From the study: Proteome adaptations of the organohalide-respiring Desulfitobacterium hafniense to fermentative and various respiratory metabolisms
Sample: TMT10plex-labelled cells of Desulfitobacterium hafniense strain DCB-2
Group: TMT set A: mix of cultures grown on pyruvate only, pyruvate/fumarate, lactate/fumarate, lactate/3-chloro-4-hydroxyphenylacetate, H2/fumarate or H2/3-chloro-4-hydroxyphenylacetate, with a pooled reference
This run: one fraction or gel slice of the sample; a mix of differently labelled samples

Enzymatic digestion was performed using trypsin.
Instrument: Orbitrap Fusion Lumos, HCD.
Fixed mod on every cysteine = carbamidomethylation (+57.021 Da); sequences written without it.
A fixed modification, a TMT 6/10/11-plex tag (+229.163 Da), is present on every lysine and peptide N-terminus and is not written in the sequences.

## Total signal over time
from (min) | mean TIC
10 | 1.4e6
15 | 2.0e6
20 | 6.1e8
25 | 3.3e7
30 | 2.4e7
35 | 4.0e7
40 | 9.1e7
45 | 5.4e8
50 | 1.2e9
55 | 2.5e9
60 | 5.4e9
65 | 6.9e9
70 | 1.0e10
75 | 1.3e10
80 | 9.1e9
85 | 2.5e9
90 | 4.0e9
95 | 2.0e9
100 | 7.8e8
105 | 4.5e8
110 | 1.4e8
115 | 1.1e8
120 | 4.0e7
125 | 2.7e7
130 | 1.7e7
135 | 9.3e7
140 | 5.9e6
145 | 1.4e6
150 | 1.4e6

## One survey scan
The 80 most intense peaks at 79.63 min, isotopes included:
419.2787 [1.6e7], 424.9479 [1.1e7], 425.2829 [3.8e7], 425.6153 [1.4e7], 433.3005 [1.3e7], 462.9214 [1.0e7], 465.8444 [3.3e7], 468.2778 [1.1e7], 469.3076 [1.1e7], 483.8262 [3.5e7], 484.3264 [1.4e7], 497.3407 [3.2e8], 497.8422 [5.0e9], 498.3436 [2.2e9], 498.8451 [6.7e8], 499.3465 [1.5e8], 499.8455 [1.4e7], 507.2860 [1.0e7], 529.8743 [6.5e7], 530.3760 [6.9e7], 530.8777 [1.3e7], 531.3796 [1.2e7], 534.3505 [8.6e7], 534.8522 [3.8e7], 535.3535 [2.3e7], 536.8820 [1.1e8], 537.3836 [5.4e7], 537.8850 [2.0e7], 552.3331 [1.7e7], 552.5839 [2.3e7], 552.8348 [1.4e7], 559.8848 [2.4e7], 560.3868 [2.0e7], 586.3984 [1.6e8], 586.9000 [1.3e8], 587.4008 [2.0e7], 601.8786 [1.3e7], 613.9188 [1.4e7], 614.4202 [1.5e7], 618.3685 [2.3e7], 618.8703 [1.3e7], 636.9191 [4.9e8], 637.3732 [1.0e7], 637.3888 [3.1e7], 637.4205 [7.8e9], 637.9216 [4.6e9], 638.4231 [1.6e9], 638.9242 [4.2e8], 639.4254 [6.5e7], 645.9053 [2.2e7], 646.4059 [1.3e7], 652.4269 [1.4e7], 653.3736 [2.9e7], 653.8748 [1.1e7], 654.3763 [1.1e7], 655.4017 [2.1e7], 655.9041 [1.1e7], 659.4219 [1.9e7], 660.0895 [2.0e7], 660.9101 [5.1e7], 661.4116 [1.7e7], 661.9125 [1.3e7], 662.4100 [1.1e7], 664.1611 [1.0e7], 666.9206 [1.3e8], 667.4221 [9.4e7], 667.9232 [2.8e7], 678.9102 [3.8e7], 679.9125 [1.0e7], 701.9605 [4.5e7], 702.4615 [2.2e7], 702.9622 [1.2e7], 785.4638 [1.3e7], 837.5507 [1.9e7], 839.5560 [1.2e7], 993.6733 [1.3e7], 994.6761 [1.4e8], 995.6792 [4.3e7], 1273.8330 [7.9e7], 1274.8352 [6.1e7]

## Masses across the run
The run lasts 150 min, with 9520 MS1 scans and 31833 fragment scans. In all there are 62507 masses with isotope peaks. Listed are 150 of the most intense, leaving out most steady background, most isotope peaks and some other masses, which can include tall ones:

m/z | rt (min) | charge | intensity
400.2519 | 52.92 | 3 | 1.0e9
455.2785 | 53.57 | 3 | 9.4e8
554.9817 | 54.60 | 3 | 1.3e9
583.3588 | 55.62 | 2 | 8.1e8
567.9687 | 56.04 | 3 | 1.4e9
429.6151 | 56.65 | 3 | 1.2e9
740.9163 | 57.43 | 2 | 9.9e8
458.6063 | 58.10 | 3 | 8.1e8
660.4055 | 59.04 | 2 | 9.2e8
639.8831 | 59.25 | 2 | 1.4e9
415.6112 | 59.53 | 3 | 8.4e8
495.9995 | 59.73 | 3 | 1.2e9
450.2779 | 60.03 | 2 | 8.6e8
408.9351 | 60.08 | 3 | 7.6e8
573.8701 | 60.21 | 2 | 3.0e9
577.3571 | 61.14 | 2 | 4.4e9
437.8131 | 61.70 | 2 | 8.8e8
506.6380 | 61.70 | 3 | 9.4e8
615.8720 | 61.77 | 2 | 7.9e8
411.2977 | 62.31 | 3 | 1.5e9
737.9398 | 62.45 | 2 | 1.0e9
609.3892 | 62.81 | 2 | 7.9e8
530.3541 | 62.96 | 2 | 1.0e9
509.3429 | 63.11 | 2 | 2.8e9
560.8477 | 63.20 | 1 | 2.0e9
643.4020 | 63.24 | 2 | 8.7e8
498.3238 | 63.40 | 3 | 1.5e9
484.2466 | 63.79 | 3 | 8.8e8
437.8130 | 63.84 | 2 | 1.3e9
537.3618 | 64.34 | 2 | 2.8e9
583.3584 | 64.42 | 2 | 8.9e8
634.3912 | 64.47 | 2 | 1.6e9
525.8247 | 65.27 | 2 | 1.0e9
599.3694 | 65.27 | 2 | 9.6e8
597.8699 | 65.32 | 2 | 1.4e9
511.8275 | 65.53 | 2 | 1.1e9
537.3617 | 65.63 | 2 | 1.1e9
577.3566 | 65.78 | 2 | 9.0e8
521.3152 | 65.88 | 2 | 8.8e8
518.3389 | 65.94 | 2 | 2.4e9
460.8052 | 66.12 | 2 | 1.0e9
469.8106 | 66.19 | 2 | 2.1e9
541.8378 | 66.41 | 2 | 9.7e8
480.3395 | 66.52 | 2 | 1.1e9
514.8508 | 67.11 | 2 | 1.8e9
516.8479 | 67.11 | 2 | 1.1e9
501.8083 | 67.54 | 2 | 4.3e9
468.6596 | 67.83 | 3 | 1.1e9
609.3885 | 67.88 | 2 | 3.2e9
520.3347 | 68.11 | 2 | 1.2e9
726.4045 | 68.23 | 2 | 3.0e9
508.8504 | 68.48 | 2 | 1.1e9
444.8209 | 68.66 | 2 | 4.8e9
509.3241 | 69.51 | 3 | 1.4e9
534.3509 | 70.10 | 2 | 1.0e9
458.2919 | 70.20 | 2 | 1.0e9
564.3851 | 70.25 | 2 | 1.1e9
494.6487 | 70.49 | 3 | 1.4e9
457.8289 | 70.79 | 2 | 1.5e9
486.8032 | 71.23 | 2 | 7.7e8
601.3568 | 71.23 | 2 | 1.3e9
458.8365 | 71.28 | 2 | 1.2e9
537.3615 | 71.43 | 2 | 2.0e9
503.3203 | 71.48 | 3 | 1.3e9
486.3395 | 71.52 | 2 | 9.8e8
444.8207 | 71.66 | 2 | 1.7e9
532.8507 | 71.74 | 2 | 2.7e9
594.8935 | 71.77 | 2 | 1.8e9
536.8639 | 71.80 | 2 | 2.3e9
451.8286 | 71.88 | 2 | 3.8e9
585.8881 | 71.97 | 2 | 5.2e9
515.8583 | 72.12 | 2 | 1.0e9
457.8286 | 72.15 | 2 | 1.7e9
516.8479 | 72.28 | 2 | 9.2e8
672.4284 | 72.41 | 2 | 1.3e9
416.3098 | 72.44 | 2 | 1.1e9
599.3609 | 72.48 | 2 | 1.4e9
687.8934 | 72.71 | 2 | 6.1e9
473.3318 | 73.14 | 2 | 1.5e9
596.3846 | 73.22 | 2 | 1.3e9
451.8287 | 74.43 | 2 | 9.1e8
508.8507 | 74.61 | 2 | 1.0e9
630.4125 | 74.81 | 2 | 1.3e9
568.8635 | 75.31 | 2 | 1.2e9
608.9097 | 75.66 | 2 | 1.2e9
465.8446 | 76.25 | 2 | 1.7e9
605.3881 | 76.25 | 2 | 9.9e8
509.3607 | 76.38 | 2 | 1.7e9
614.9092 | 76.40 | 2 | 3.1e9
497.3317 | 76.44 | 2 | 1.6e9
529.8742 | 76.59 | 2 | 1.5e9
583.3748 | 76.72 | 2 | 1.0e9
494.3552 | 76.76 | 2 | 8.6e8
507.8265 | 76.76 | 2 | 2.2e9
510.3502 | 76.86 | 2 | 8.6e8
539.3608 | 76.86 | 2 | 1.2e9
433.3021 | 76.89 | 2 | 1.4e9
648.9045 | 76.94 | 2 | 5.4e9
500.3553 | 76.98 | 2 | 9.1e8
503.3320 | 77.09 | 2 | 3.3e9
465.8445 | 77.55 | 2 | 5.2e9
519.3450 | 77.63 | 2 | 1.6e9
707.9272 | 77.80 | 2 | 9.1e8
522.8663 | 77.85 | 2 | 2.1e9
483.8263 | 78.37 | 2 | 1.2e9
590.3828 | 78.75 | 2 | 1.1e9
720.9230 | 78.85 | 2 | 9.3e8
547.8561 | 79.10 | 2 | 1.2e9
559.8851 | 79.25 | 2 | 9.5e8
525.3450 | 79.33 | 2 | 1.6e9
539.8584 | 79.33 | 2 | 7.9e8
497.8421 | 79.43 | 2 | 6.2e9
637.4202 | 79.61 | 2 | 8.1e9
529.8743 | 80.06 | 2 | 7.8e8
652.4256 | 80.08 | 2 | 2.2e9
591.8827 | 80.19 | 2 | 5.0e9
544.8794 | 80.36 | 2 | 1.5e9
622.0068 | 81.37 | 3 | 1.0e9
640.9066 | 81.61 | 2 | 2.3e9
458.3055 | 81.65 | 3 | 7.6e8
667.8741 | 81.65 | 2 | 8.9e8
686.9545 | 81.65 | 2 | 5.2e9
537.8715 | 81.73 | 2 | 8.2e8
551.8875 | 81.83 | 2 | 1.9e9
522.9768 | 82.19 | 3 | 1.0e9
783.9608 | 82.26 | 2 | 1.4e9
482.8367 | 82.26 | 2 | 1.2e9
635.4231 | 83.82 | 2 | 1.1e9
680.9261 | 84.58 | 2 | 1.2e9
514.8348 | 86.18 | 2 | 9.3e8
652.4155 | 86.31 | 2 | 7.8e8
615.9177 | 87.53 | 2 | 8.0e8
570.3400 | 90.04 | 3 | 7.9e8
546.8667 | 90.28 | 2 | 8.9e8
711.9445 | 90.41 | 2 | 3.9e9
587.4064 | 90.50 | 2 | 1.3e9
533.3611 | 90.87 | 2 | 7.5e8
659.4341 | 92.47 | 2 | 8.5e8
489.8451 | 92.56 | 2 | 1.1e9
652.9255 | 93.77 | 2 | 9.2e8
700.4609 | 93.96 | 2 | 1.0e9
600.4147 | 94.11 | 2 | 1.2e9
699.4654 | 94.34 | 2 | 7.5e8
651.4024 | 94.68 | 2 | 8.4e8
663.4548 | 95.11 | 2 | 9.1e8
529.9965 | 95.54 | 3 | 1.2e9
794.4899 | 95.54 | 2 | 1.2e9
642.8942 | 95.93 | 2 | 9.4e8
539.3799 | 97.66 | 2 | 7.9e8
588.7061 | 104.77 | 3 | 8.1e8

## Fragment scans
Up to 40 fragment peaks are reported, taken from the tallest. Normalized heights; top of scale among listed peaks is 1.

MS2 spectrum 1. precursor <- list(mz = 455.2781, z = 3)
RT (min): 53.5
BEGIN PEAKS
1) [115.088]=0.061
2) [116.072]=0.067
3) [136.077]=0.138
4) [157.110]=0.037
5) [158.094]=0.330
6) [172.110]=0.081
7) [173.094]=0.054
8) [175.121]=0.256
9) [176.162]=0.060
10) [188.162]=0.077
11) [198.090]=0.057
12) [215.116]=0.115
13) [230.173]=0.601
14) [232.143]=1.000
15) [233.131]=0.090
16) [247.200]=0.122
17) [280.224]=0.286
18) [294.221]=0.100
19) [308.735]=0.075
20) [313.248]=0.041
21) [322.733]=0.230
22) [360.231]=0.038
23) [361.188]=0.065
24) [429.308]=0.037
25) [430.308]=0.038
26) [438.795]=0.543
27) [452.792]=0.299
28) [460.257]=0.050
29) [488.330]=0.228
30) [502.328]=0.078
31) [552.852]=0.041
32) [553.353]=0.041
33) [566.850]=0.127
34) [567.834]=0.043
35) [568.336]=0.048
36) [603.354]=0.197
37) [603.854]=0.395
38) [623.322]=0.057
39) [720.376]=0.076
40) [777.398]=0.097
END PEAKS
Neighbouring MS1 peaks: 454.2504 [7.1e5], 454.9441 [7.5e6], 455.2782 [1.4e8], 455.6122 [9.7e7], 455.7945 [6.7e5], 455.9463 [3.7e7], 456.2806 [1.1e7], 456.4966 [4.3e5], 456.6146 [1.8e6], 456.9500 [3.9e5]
Suggested sequence: KGPYVEGR
Match probability: 99%
Also possible: none in contention
Protein: Small ribosomal subunit protein uS19 (rpsS, B8G1X0)
Marked peaks:
* 175.121 = y(1)
* 232.143 = y(2)
* 361.188 = y(3)
* 460.257 = y(4)
* 623.322 = y(5)
* 720.376 = y(6)
* 777.398 = y(7)
* 294.221 = b(1)++
* 322.733 = b(2)++
* 452.792 = b(4)++
* 502.328 = b(5)++
* 566.850 = b(6)++
* 157.110 = y(1)-H2O
* 158.094 = y(1)-NH3
* 215.116 = y(2)-NH3
* 136.077 = immonium Y
* 230.173 = intact tag

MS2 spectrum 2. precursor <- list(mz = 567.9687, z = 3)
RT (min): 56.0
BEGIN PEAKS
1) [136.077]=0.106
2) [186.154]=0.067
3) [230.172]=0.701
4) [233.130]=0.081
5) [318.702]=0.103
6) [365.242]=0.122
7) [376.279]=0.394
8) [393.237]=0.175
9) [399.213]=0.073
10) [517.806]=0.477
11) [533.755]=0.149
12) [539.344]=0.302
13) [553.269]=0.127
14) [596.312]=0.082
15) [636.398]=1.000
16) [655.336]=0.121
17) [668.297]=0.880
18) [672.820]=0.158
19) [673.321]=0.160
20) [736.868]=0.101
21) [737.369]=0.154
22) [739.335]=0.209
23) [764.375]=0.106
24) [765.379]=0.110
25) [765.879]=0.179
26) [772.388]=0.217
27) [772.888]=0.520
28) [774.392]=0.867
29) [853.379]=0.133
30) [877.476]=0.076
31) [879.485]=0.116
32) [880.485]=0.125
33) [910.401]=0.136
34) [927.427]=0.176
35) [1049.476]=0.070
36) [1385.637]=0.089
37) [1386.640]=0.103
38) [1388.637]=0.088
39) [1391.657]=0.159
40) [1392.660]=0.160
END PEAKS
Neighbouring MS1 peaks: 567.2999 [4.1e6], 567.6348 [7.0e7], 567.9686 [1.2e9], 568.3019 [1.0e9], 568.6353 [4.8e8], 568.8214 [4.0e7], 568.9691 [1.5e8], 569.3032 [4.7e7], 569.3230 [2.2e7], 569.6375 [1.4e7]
Suggested sequence: YCDANGRPYK
Match probability: 99%
Also possible: none in contention
Protein: Peptidoglycan-binding LysM (Dhaf_2242, B8FSR2)
Marked peaks:
* 376.279 = y(1)
* 539.344 = y(2)
* 636.398 = y(3)
* 318.702 = y(3)++
* 517.806 = y(7)++
* 655.336 = y(9)++
* 393.237 = b(1)
* 553.269 = b(2)
* 668.297 = b(3)
* 739.335 = b(4)
* 853.379 = b(5)
* 910.401 = b(6)
* 533.755 = b(7)++
* 1049.476 = b(7)-NH3
* 365.242 = a(1)
* 399.213 = internal-ANGR
* 136.077 = immonium Y
* 230.172 = intact tag

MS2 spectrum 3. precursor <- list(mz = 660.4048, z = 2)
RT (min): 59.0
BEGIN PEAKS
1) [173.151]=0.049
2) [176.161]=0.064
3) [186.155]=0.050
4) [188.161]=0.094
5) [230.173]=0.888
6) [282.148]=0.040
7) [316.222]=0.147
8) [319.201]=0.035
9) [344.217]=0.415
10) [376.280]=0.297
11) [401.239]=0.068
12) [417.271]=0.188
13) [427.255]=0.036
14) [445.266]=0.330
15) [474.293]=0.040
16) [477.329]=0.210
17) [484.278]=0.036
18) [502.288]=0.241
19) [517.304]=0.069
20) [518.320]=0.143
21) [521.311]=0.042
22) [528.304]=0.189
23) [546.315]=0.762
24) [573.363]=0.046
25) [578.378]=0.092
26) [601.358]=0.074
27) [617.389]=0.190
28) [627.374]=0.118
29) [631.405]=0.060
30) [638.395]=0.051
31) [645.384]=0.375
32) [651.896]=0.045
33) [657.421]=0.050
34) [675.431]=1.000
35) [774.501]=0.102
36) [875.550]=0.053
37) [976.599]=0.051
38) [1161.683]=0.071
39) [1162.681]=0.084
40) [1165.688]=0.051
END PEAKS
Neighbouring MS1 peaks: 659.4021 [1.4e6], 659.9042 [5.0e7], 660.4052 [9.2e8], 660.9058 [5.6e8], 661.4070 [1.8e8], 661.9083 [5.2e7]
Suggested sequence: NTTVPTTK
Match probability: 99%
Also possible: none in contention
Protein: Chaperone protein DnaK (dnaK, B8FUN4)
Marked peaks:
* 376.280 = y(1)
* 477.329 = y(2)
* 578.378 = y(3)
* 675.431 = y(4)
* 774.501 = y(5)
* 875.550 = y(6)
* 976.599 = y(7)
* 344.217 = b(1)
* 445.266 = b(2)
* 546.315 = b(3)
* 645.384 = b(4)
* 657.421 = y(4)-H2O
* 427.255 = b(2)-H2O
* 528.304 = b(3)-H2O
* 627.374 = b(4)-H2O
* 316.222 = a(1)
* 417.271 = a(2)
* 518.320 = a(3)
* 617.389 = a(4)
* 651.896 = parent-NH3++
* 230.173 = intact tag

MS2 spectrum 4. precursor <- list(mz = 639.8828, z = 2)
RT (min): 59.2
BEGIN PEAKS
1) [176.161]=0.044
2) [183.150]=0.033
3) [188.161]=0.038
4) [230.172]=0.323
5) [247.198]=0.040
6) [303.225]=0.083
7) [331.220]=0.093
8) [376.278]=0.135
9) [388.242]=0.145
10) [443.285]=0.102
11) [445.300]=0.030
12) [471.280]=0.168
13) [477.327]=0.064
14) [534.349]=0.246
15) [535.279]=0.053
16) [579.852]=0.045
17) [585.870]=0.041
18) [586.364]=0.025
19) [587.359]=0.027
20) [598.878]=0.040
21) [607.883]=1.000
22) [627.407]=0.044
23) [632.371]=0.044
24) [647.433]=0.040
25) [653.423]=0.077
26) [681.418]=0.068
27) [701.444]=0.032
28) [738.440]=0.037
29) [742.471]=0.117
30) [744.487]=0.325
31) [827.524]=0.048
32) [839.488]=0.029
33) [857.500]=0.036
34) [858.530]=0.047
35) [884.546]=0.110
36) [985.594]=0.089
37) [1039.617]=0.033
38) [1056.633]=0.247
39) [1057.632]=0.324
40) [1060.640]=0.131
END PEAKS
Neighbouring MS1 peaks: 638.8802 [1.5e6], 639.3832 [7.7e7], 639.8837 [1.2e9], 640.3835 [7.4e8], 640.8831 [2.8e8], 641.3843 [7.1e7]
Suggested sequence: TGM(ox)PIGTK
Match probability: 99%
Also possible: none in contention
Protein: Large ribosomal subunit protein uL5 (rplE, B8G1X8)
Marked peaks:
* 376.278 = y(1)
* 477.327 = y(2)
* 534.349 = y(3)
* 647.433 = y(4)
* 744.487 = y(5)
* 331.220 = b(1)
* 388.242 = b(2)
* 535.279 = b(3)
* 827.524 = y(6)-CH4SO
* 884.546 = y(7)-CH4SO
* 471.280 = b(3)-CH4SO
* 681.418 = b(5)-CH4SO
* 738.440 = b(6)-CH4SO
* 839.488 = b(7)-CH4SO
* 303.225 = a(1)
* 607.883 = parent-CH4SO++
* 230.172 = intact tag

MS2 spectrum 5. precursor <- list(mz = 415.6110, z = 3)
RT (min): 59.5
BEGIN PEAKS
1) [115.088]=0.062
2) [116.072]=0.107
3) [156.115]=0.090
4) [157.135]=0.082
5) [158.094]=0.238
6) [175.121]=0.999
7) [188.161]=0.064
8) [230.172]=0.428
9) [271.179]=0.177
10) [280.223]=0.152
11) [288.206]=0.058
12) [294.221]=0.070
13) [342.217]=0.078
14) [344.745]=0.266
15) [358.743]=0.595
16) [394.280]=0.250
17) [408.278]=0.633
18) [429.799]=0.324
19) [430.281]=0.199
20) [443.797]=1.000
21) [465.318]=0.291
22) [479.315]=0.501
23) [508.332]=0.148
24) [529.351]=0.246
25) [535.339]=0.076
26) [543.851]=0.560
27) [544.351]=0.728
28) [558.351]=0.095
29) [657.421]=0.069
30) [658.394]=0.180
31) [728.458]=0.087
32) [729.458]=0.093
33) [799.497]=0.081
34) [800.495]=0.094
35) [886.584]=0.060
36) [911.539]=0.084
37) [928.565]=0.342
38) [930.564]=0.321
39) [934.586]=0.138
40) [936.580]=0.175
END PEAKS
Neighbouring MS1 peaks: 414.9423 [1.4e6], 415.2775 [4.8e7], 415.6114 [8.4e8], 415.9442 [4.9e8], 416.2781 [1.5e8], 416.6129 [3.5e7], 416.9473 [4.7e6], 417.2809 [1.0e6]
Suggested sequence: KEVAALR
Match probability: 99%
Also possible: none in contention
Protein: Small ribosomal subunit protein uS2 (rpsB, B8FRG5)
Marked peaks:
* 175.121 = y(1)
* 288.206 = y(2)
* 430.281 = y(4)
* 529.351 = y(5)
* 658.394 = y(6)
* 294.221 = b(1)++
* 358.743 = b(2)++
* 408.278 = b(3)++
* 886.584 = b(4)
* 443.797 = b(4)++
* 479.315 = b(5)++
* 158.094 = y(1)-NH3
* 271.179 = y(2)-NH3
* 342.217 = y(3)-NH3
* 230.172 = intact tag

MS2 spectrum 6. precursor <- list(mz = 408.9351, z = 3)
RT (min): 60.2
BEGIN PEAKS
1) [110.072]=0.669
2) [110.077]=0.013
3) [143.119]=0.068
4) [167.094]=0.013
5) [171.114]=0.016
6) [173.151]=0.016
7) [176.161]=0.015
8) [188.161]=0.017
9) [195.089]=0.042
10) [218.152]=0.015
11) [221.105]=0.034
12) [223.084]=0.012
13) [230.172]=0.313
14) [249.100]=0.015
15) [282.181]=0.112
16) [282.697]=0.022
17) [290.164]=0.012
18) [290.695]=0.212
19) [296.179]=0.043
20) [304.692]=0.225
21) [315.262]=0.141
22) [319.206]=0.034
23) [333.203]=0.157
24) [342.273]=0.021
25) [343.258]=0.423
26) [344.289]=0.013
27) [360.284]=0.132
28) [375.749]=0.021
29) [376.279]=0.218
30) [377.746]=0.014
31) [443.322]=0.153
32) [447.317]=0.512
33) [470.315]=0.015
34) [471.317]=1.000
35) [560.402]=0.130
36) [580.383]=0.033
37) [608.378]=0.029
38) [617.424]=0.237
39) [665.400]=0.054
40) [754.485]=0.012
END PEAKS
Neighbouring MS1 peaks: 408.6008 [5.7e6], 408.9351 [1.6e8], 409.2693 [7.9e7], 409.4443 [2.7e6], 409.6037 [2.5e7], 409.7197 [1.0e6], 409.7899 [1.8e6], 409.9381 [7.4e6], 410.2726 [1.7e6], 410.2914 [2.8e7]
Suggested sequence: LQHGLAK
Match probability: 99%
Also possible: none in contention
Protein: Electron transfer flavoprotein alpha/beta-subunit (Dhaf_2775, B8FX80)
Marked peaks:
* 376.279 = y(1)
* 447.317 = y(2)
* 560.402 = y(3)
* 617.424 = y(4)
* 754.485 = y(5)
* 377.746 = y(5)++
* 343.258 = b(1)
* 471.317 = b(2)
* 608.378 = b(3)
* 304.692 = b(3)++
* 665.400 = b(4)
* 333.203 = b(4)++
* 296.179 = b(3)-NH3++
* 315.262 = a(1)
* 443.322 = a(2)
* 580.383 = a(3)
* 143.119 = internal-GL-CO
* 167.094 = internal-HG-CO
* 171.114 = internal-GL
* 195.089 = internal-HG
* 110.072 = immonium H
* 230.172 = intact tag

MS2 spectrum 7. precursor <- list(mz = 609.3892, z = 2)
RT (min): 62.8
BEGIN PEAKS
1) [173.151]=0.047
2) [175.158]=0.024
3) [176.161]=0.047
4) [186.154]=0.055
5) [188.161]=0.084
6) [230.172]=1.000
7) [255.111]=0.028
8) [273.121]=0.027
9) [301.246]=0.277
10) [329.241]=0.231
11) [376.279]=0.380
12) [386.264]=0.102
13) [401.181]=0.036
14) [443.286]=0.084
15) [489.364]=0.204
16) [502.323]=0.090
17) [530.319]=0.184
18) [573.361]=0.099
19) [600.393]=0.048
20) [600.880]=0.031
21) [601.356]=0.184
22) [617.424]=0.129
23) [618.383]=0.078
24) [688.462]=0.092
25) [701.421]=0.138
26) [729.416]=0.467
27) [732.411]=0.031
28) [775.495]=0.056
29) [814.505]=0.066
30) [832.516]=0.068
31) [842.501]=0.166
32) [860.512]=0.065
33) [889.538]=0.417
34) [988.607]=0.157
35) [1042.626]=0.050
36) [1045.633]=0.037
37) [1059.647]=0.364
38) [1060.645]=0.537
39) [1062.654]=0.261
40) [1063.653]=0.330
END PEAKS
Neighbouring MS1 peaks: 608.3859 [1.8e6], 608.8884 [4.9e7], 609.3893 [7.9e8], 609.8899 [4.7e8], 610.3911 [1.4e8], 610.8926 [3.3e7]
Suggested sequence: VGGSAQIK
Match probability: 99%
Also possible: none in contention
Protein: ATP synthase subunit alpha (atpA, B8FZ36)
Marked peaks:
* 376.279 = y(1)
* 489.364 = y(2)
* 617.424 = y(3)
* 688.462 = y(4)
* 775.495 = y(5)
* 832.516 = y(6)
* 889.538 = y(7)
* 329.241 = b(1)
* 386.264 = b(2)
* 443.286 = b(3)
* 530.319 = b(4)
* 601.356 = b(5)
* 729.416 = b(6)
* 842.501 = b(7)
* 600.393 = y(3)-NH3
* 814.505 = y(6)-H2O
* 301.246 = a(1)
* 502.323 = a(4)
* 573.361 = a(5)
* 701.421 = a(6)
* 600.880 = parent-NH3++
* 273.121 = internal-GGSA
* 230.172 = intact tag

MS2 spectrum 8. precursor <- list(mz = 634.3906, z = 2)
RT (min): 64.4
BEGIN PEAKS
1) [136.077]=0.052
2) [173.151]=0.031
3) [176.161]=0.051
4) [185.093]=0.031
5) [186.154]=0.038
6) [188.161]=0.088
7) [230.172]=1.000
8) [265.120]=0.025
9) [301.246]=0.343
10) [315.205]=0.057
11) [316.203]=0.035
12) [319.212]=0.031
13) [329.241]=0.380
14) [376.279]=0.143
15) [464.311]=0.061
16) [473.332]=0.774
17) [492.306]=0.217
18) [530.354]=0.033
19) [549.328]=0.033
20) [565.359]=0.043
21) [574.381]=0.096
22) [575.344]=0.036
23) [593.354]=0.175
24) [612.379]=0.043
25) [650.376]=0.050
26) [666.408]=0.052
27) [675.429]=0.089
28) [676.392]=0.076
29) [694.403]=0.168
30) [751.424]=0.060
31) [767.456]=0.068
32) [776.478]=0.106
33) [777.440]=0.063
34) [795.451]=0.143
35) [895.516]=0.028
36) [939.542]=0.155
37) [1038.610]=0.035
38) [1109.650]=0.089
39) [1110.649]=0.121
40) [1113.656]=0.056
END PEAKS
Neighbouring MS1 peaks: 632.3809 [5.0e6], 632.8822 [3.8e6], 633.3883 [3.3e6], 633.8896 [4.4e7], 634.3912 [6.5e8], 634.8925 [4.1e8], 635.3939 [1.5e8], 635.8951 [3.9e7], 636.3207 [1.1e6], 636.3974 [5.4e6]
Suggested sequence: VYTTTPK
Match probability: 99%
Also possible: none in contention
Protein: Small ribosomal subunit protein uS12 (rpsL, B8G1W1)
Marked peaks:
* 376.279 = y(1)
* 473.332 = y(2)
* 574.381 = y(3)
* 675.429 = y(4)
* 776.478 = y(5)
* 939.542 = y(6)
* 329.241 = b(1)
* 492.306 = b(2)
* 593.354 = b(3)
* 694.403 = b(4)
* 795.451 = b(5)
* 575.344 = b(3)-H2O
* 676.392 = b(4)-H2O
* 777.440 = b(5)-H2O
* 301.246 = a(1)
* 464.311 = a(2)
* 565.359 = a(3)
* 666.408 = a(4)
* 767.456 = a(5)
* 265.120 = internal-YT
* 136.077 = immonium Y
* 230.172 = intact tag

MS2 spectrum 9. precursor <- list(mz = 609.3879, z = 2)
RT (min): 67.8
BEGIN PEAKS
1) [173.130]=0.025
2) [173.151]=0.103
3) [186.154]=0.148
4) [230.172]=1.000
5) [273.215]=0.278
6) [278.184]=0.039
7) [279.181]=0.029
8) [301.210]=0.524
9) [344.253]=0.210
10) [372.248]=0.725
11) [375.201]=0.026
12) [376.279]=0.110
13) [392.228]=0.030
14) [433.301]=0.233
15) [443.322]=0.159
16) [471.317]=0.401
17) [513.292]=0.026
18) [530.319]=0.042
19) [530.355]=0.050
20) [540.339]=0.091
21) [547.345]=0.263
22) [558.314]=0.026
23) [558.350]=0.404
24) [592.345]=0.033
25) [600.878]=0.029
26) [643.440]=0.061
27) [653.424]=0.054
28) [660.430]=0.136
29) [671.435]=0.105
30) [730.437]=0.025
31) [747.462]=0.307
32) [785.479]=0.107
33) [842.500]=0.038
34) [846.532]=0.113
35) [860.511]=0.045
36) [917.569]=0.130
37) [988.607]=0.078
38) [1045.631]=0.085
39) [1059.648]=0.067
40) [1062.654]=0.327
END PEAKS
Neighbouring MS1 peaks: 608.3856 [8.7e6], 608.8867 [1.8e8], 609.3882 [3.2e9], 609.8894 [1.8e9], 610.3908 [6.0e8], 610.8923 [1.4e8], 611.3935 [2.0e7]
Suggested sequence: AAVSLNGK
Match probability: 99%
Also possible: none in contention
Protein: Citryl-CoA lyase (Dhaf_3086, B8G048)
Marked peaks:
* 376.279 = y(1)
* 433.301 = y(2)
* 547.345 = y(3)
* 660.430 = y(4)
* 747.462 = y(5)
* 846.532 = y(6)
* 917.569 = y(7)
* 301.210 = b(1)
* 372.248 = b(2)
* 471.317 = b(3)
* 558.350 = b(4)
* 671.435 = b(5)
* 785.479 = b(6)
* 842.500 = b(7)
* 530.319 = y(3)-NH3
* 730.437 = y(5)-NH3
* 540.339 = b(4)-H2O
* 653.424 = b(5)-H2O
* 273.215 = a(1)
* 344.253 = a(2)
* 443.322 = a(3)
* 530.355 = a(4)
* 643.440 = a(5)
* 600.878 = parent-NH3++
* 230.172 = intact tag

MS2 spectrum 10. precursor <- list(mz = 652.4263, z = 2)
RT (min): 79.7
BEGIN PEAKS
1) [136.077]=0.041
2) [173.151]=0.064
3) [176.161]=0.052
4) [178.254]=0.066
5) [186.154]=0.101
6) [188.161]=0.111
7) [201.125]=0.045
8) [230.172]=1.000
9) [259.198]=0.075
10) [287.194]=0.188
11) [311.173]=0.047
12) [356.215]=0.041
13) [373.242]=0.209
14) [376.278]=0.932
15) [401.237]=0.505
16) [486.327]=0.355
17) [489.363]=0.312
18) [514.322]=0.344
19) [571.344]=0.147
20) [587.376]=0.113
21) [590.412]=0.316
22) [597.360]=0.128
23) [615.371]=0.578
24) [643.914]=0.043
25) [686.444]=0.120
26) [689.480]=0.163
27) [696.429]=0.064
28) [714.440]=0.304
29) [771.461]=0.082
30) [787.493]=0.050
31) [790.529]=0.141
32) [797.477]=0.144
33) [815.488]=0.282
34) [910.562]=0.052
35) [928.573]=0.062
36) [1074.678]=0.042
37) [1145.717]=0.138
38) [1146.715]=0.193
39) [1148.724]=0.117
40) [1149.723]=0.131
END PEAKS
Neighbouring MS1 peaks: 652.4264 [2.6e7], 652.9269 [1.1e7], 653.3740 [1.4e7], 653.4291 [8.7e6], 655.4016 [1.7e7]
Suggested sequence: GNLTVTIK
Match probability: 99%
Also possible: none in contention
Protein: Putative cell wall binding repeat 2-containing protein (Dhaf_4483, B8FWI6)
Marked peaks:
* 376.278 = y(1)
* 489.363 = y(2)
* 590.412 = y(3)
* 689.480 = y(4)
* 790.529 = y(5)
* 287.194 = b(1)
* 401.237 = b(2)
* 514.322 = b(3)
* 615.371 = b(4)
* 714.440 = b(5)
* 815.488 = b(6)
* 928.573 = b(7)
* 597.360 = b(4)-H2O
* 696.429 = b(5)-H2O
* 797.477 = b(6)-H2O
* 910.562 = b(7)-H2O
* 259.198 = a(1)
* 373.242 = a(2)
* 486.327 = a(3)
* 587.376 = a(4)
* 686.444 = a(5)
* 787.493 = a(6)
* 643.914 = parent-NH3++
* 201.125 = internal-TV
* 230.172 = intact tag

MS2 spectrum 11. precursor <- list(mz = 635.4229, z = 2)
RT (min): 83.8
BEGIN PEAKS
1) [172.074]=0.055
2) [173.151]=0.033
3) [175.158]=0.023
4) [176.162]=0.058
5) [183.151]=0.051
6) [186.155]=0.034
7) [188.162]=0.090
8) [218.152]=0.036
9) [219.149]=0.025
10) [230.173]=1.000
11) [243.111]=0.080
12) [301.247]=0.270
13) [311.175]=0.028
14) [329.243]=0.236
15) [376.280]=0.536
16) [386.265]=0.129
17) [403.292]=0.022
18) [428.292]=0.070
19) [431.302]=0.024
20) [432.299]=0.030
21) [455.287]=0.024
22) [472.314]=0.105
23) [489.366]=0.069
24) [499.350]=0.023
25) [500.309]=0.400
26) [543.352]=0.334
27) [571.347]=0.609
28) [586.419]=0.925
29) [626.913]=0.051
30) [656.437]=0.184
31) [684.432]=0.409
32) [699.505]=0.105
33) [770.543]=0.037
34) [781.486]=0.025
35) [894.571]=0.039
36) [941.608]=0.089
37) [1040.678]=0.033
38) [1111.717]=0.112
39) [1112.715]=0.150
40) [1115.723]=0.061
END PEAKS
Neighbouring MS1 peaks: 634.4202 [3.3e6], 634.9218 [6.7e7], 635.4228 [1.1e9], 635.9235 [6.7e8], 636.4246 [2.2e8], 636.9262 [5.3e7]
Suggested sequence: VGNALPIK
Match probability: 99%
Also possible: none in contention
Protein: Large ribosomal subunit protein uL2 (rplB, B8G1W9)
Marked peaks:
* 376.280 = y(1)
* 489.366 = y(2)
* 586.419 = y(3)
* 699.505 = y(4)
* 770.543 = y(5)
* 941.608 = y(7)
* 329.243 = b(1)
* 386.265 = b(2)
* 500.309 = b(3)
* 571.347 = b(4)
* 684.432 = b(5)
* 781.486 = b(6)
* 894.571 = b(7)
* 301.247 = a(1)
* 472.314 = a(3)
* 543.352 = a(4)
* 656.437 = a(5)
* 626.913 = parent-NH3++
* 172.074 = internal-GN
* 243.111 = internal-GNA
* 230.173 = intact tag

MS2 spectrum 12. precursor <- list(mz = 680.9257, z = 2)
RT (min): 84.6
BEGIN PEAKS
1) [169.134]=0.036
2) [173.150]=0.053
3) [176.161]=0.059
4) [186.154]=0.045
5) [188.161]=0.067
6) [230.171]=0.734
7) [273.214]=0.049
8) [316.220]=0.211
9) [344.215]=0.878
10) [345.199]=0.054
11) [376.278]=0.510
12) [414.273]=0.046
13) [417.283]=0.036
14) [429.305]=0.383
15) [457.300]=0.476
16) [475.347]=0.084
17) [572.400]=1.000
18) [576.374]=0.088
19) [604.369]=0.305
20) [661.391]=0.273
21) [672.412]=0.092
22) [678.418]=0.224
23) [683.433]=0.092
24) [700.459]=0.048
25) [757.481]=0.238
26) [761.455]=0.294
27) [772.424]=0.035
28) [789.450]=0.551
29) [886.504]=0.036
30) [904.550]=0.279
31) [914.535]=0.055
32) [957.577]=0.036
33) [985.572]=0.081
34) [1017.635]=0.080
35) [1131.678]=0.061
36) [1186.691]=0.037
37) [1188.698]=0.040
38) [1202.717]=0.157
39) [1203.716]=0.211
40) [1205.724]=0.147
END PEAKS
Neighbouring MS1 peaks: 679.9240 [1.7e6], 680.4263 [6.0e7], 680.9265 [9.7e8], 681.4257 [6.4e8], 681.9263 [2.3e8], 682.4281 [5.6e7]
Suggested sequence: NIFGQPVK
Match probability: 99%
Also possible: none in contention
Protein: Pyruvate:ferredoxin oxidoreductase (Dhaf_0054, B8FY18)
Marked peaks:
* 376.278 = y(1)
* 475.347 = y(2)
* 572.400 = y(3)
* 700.459 = y(4)
* 757.481 = y(5)
* 904.550 = y(6)
* 1017.635 = y(7)
* 344.215 = b(1)
* 457.300 = b(2)
* 604.369 = b(3)
* 661.391 = b(4)
* 789.450 = b(5)
* 886.504 = b(6)
* 985.572 = b(7)
* 683.433 = y(4)-NH3
* 772.424 = b(5)-NH3
* 316.220 = a(1)
* 429.305 = a(2)
* 576.374 = a(3)
* 761.455 = a(5)
* 957.577 = a(7)
* 672.412 = parent-NH3++
* 230.171 = intact tag

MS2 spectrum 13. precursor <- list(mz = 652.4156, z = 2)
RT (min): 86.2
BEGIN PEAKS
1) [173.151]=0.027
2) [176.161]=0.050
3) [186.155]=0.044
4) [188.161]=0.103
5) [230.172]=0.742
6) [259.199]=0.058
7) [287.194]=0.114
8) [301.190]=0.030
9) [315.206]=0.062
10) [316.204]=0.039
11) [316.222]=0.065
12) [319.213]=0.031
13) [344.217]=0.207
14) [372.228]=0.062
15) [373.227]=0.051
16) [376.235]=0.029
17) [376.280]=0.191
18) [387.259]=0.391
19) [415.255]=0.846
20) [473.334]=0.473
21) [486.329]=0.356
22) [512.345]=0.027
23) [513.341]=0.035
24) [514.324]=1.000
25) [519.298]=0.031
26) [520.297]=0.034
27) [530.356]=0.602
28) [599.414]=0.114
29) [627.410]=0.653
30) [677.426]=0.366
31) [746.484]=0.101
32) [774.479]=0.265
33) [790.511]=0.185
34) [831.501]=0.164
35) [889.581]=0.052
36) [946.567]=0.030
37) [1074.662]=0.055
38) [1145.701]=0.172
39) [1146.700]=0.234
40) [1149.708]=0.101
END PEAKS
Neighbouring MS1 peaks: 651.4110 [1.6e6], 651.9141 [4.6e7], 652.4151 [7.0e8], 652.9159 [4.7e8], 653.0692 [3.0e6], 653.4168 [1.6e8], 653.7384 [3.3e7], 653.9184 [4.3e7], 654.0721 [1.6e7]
Suggested sequence: GGAVLFGPK
Match probability: 99%
Also possible: none in contention
Protein: Large ribosomal subunit protein uL4 (rplD, B8G1W7)
Marked peaks:
* 376.280 = y(1)
* 473.334 = y(2)
* 530.356 = y(3)
* 677.426 = y(4)
* 790.511 = y(5)
* 889.581 = y(6)
* 287.194 = b(1)
* 344.217 = b(2)
* 415.255 = b(3)
* 514.324 = b(4)
* 627.410 = b(5)
* 774.479 = b(6)
* 831.501 = b(7)
* 512.345 = y(3)-H2O
* 259.199 = a(1)
* 316.222 = a(2)
* 387.259 = a(3)
* 486.329 = a(4)
* 599.414 = a(5)
* 746.484 = a(6)
* 230.172 = intact tag

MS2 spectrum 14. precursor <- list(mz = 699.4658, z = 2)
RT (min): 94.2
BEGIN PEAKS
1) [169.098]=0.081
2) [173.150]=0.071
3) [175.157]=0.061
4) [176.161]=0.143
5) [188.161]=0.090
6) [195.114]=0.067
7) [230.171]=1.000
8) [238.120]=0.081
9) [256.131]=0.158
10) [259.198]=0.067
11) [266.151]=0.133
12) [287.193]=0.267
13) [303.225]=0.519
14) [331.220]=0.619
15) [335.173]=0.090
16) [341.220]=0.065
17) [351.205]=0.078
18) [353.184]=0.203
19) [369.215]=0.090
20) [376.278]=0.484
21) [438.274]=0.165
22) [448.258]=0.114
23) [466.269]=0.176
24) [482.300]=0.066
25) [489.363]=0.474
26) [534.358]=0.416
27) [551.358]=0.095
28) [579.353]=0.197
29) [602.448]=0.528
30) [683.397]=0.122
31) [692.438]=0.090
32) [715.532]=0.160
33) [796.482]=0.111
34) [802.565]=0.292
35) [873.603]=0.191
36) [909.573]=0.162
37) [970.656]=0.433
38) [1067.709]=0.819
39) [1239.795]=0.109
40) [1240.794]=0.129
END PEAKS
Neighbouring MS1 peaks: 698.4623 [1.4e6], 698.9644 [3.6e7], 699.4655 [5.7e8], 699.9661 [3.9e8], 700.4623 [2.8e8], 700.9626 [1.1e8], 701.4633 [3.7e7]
Suggested sequence: TPPASILLK
Match probability: 99%
Also possible: none in contention
Protein: Large ribosomal subunit protein uL11 (rplK, B8G1V0)
Marked peaks:
* 376.278 = y(1)
* 489.363 = y(2)
* 602.448 = y(3)
* 715.532 = y(4)
* 802.565 = y(5)
* 873.603 = y(6)
* 970.656 = y(7)
* 1067.709 = y(8)
* 534.358 = y(8)++
* 331.220 = b(1)
* 683.397 = b(5)
* 796.482 = b(6)
* 909.573 = b(7)
* 303.225 = a(1)
* 169.098 = internal-PA
* 195.114 = internal-PP
* 238.120 = internal-PAS-H2O
* 256.131 = internal-PAS
* 266.151 = internal-PPA
* 353.184 = internal-PPAS
* 369.215 = internal-PASI
* 466.269 = internal-PPASI
* 482.300 = internal-PASIL
* 579.353 = internal-PPASIL
* 230.171 = intact tag

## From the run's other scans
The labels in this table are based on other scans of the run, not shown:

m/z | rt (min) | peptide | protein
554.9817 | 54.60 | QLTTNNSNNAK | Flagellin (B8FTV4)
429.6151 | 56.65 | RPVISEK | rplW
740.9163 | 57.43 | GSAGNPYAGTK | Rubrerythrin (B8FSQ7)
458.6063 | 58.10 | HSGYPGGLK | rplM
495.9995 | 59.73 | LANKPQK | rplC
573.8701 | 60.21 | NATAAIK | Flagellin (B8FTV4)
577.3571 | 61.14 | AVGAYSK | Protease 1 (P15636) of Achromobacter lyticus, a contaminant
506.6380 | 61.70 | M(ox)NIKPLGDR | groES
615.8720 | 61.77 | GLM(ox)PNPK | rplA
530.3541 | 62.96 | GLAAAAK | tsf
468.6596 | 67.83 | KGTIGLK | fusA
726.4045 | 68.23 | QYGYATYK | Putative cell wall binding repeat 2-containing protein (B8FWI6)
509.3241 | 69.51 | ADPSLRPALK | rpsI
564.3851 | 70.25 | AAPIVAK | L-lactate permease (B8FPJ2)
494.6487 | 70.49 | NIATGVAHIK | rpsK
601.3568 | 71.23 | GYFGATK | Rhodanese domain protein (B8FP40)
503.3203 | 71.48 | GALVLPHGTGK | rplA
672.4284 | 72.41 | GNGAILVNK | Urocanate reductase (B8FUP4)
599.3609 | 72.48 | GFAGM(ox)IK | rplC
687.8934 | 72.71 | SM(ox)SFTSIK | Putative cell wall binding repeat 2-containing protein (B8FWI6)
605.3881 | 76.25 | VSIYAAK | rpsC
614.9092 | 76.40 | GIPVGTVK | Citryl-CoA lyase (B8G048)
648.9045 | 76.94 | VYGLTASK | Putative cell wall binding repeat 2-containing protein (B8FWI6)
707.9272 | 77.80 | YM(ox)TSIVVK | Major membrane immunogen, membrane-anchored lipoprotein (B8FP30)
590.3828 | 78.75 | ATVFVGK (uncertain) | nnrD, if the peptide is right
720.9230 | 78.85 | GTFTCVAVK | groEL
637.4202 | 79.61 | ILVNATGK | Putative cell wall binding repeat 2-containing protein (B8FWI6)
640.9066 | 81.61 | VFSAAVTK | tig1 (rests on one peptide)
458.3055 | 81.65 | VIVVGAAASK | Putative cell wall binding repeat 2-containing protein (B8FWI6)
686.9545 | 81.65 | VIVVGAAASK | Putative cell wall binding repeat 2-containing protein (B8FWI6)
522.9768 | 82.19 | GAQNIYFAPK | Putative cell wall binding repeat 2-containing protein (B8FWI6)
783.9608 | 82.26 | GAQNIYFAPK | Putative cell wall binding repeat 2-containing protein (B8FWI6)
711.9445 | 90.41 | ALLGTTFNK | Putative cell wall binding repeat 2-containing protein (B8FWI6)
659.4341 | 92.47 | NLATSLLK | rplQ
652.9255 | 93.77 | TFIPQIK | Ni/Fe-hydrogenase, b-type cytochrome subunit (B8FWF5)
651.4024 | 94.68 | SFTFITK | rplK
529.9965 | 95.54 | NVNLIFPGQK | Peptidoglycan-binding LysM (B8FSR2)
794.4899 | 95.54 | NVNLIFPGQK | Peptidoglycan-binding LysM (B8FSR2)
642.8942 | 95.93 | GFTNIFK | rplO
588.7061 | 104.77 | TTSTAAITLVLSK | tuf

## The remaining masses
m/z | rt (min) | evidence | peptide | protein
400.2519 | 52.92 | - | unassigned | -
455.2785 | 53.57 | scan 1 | KGPYVEGR | rpsS
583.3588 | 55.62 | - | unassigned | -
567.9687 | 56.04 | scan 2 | YCDANGRPYK | Peptidoglycan-binding LysM (B8FSR2)
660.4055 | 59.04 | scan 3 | NTTVPTTK | dnaK
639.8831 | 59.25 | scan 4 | TGM(ox)PIGTK | rplE
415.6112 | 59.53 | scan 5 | KEVAALR | rpsB
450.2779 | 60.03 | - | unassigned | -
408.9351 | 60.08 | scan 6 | LQHGLAK | Electron transfer flavoprotein alpha/beta-subunit (B8FX80)
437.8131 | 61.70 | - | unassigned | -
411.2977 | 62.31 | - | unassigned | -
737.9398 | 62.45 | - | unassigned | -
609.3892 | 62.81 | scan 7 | VGGSAQIK | atpA
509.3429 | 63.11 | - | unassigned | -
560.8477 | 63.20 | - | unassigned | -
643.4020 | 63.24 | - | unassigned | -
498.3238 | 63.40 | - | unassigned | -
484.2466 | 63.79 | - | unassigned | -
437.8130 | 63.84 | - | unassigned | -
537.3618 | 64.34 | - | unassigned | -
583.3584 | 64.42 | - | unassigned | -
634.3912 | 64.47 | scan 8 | VYTTTPK | rpsL
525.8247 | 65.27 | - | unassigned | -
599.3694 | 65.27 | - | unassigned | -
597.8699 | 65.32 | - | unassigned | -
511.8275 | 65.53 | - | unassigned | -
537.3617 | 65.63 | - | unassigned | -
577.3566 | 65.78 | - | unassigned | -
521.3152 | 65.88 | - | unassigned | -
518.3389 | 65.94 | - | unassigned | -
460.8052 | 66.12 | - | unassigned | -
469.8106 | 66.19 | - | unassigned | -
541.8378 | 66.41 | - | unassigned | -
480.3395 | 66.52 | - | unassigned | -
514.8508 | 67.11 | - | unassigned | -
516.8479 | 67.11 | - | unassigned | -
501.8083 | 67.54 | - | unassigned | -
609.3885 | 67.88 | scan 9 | AAVSLNGK | Citryl-CoA lyase (B8G048)
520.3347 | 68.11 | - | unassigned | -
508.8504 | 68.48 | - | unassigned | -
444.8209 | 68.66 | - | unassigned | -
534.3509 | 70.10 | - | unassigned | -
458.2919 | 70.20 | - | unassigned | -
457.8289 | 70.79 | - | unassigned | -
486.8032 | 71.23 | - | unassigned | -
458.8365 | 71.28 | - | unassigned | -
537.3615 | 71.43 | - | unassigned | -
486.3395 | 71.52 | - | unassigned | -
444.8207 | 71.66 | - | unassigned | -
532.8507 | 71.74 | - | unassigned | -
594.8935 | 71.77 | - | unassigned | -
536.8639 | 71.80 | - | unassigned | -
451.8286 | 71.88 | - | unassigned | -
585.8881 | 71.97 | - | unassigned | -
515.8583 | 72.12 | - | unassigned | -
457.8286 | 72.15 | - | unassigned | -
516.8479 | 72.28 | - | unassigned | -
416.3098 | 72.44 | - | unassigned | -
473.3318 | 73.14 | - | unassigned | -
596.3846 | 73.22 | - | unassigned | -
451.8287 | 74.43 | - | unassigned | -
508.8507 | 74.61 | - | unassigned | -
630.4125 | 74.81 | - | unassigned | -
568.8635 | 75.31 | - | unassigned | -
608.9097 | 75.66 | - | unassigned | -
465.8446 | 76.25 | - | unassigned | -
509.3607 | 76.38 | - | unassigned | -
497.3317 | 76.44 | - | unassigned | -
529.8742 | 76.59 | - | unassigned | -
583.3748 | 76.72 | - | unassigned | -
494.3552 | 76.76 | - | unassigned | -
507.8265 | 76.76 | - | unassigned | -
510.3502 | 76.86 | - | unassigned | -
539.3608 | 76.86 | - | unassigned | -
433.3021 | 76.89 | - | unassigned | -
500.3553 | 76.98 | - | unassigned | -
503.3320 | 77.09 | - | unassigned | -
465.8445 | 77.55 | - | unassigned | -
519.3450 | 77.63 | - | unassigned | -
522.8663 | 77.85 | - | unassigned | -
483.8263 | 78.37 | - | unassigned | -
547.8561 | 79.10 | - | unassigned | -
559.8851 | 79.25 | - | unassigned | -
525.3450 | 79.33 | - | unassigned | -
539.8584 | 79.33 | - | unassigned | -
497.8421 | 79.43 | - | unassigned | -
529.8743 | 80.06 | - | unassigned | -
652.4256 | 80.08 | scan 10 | GNLTVTIK | Putative cell wall binding repeat 2-containing protein (B8FWI6)
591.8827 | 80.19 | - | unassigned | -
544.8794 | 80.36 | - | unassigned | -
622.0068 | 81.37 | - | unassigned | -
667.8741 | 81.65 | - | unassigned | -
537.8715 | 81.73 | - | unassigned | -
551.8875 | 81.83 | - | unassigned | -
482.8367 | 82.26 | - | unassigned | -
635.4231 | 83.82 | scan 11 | VGNALPIK | rplB
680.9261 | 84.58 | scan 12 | NIFGQPVK | Pyruvate:ferredoxin oxidoreductase (B8FY18)
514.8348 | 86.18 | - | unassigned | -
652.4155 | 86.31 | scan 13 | GGAVLFGPK | rplD
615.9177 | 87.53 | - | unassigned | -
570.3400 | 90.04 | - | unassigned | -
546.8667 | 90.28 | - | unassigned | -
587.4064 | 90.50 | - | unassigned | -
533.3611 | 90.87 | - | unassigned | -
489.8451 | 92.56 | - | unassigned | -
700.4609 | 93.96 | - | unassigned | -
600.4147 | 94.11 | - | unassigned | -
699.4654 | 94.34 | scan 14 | TPPASILLK | rplK
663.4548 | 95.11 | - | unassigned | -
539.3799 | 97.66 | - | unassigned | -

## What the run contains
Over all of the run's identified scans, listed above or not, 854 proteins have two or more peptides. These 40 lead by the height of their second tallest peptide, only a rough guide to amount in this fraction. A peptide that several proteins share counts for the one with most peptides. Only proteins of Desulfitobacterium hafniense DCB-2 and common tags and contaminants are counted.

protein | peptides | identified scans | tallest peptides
Putative cell wall binding repeat 2-containing protein (Dhaf_4483, B8FWI6) | 65 | 273 | 8.1e9 6.1e9 5.4e9
Citryl-CoA lyase (Dhaf_3086, B8G048) | 11 | 25 | 3.2e9 3.1e9 6.5e8
Flagellin (Dhaf_4189, B8FTV4) | 18 | 35 | 3.0e9 1.3e9 3.8e8
Peptidoglycan-binding LysM (Dhaf_2242, B8FSR2) | 23 | 72 | 1.4e9 1.2e9 3.0e8
Large ribosomal subunit protein uL3 (rplC, Q250N2) | 13 | 23 | 1.4e9 1.2e9 2.6e8
Large ribosomal subunit protein uL1 (rplA, B8G1V1) | 9 | 17 | 1.3e9 7.9e8 7.3e8
Large ribosomal subunit protein uL11 (rplK, B8G1V0) | 12 | 21 | 8.4e8 7.5e8 1.5e8
Large ribosomal subunit protein uL5 (rplE, B8G1X8) | 5 | 14 | 1.4e9 7.4e8 7.1e8
ATP synthase subunit alpha (atpA, B8FZ36) | 4 | 7 | 7.9e8 7.3e8 4.0e6
Chaperonin GroEL (groEL, B8FNT7) | 6 | 12 | 9.3e8 6.8e8 2.4e8
Rubrerythrin (Dhaf_2235, B8FSQ7) | 4 | 7 | 9.9e8 6.8e8 2.6e7
Small ribosomal subunit protein uS3 (rpsC, B8G1X2) | 4 | 5 | 9.9e8 6.8e8 2.9e7
Major membrane immunogen, membrane-anchored lipoprotein (Dhaf_1503, B8FP30) | 9 | 16 | 9.1e8 6.2e8 3.1e8
L-lactate permease (Dhaf_3406, B8FPJ2) | 6 | 9 | 1.1e9 6.2e8 8.7e7
Large ribosomal subunit protein uL2 (rplB, B8G1W9) | 10 | 24 | 1.1e9 5.6e8 3.2e8
Small ribosomal subunit protein uS12 (rpsL, B8G1W1) | 7 | 12 | 1.6e9 5.4e8 7.6e7
Small ribosomal subunit protein uS9 (rpsI, B8FW05) | 4 | 11 | 1.4e9 5.4e8 8.6e6
Urocanate reductase (Dhaf_4309, B8FUP4) | 23 | 40 | 1.3e9 5.0e8 3.3e8
Small ribosomal subunit protein uS11 (rpsK, B8G1Z2) | 9 | 25 | 1.4e9 4.9e8 1.4e8
Hydrogen:quinone oxidoreductase (Dhaf_2742, B8FWF6) | 10 | 18 | 5.8e8 4.7e8 2.2e8
Elongation factor Tu (tuf, B8G1W4) | 16 | 48 | 8.1e8 4.6e8 3.0e8
Rhodanese domain protein (Dhaf_1513, B8FP40) | 3 | 6 | 1.3e9 4.6e8 6.5e6
Elongation factor G (fusA, B8G1W3) | 11 | 22 | 1.1e9 4.5e8 4.3e8
CO dehydrogenase/acetyl-CoA synthase delta subunit, TIM barrel (Dhaf_2796, B8FXA1) | 8 | 12 | 5.4e8 4.0e8 2.7e8
Aldehyde oxidase and xanthine dehydrogenase molybdopterin binding (Dhaf_3146, B8G1B6) | 15 | 25 | 4.4e8 3.9e8 3.3e8
Large ribosomal subunit protein uL13 (rplM, B8FW04) | 5 | 11 | 8.1e8 3.8e8 1.1e8
Large ribosomal subunit protein uL15 (rplO, B8G1Y5) | 8 | 15 | 9.4e8 3.6e8 6.0e7
ATP synthase subunit beta (atpD, B8FZ34) | 3 | 7 | 5.7e8 3.4e8 7.2e6
Cobyrinic acid ac-diamide synthase (Dhaf_2794, B8FX99) | 3 | 5 | 4.6e8 3.4e8 4.2e6
Glycolate oxidase iron-sulfur subunit (Dhaf_4384, B8FVI7) | 8 | 15 | 3.2e8 2.9e8 1.7e8
Extracellular ligand-binding receptor (Dhaf_4926, B8G0I4) | 10 | 15 | 2.9e8 2.7e8 1.0e8
Electron transfer flavoprotein small subunit (Dhaf_2776, B8FX81) | 12 | 23 | 4.9e8 2.6e8 1.6e8
2-hydroxyglutaryl-CoA dehydratase D-component (Dhaf_3912, B8FSD9) | 7 | 8 | 2.9e8 2.3e8 3.6e7
Short-chain dehydrogenase/reductase SDR (Dhaf_3341, B8G2K9) | 2 | 3 | 2.6e8 2.3e8
tryptophan synthase (Dhaf_0861, B8FX38) | 4 | 8 | 6.2e8 2.2e8 8.8e7
FAD linked oxidase domain protein (Dhaf_4383, B8FVI6) | 13 | 27 | 3.3e8 2.1e8 2.0e8
Ribonuclease Y (rny, Q24W62) | 4 | 5 | 4.6e8 2.1e8 1.6e6
S-adenosylmethionine synthase (metK, B8FSB9) | 3 | 6 | 2.6e8 2.0e8 1.8e6
Large ribosomal subunit protein bL19 (rplS, B8FRL1) | 3 | 6 | 3.7e8 2.0e8 1.5e6
Dihydropteroate synthase DHPS (Dhaf_2792, B8FX97) | 6 | 12 | 3.3e8 1.9e8 1.4e7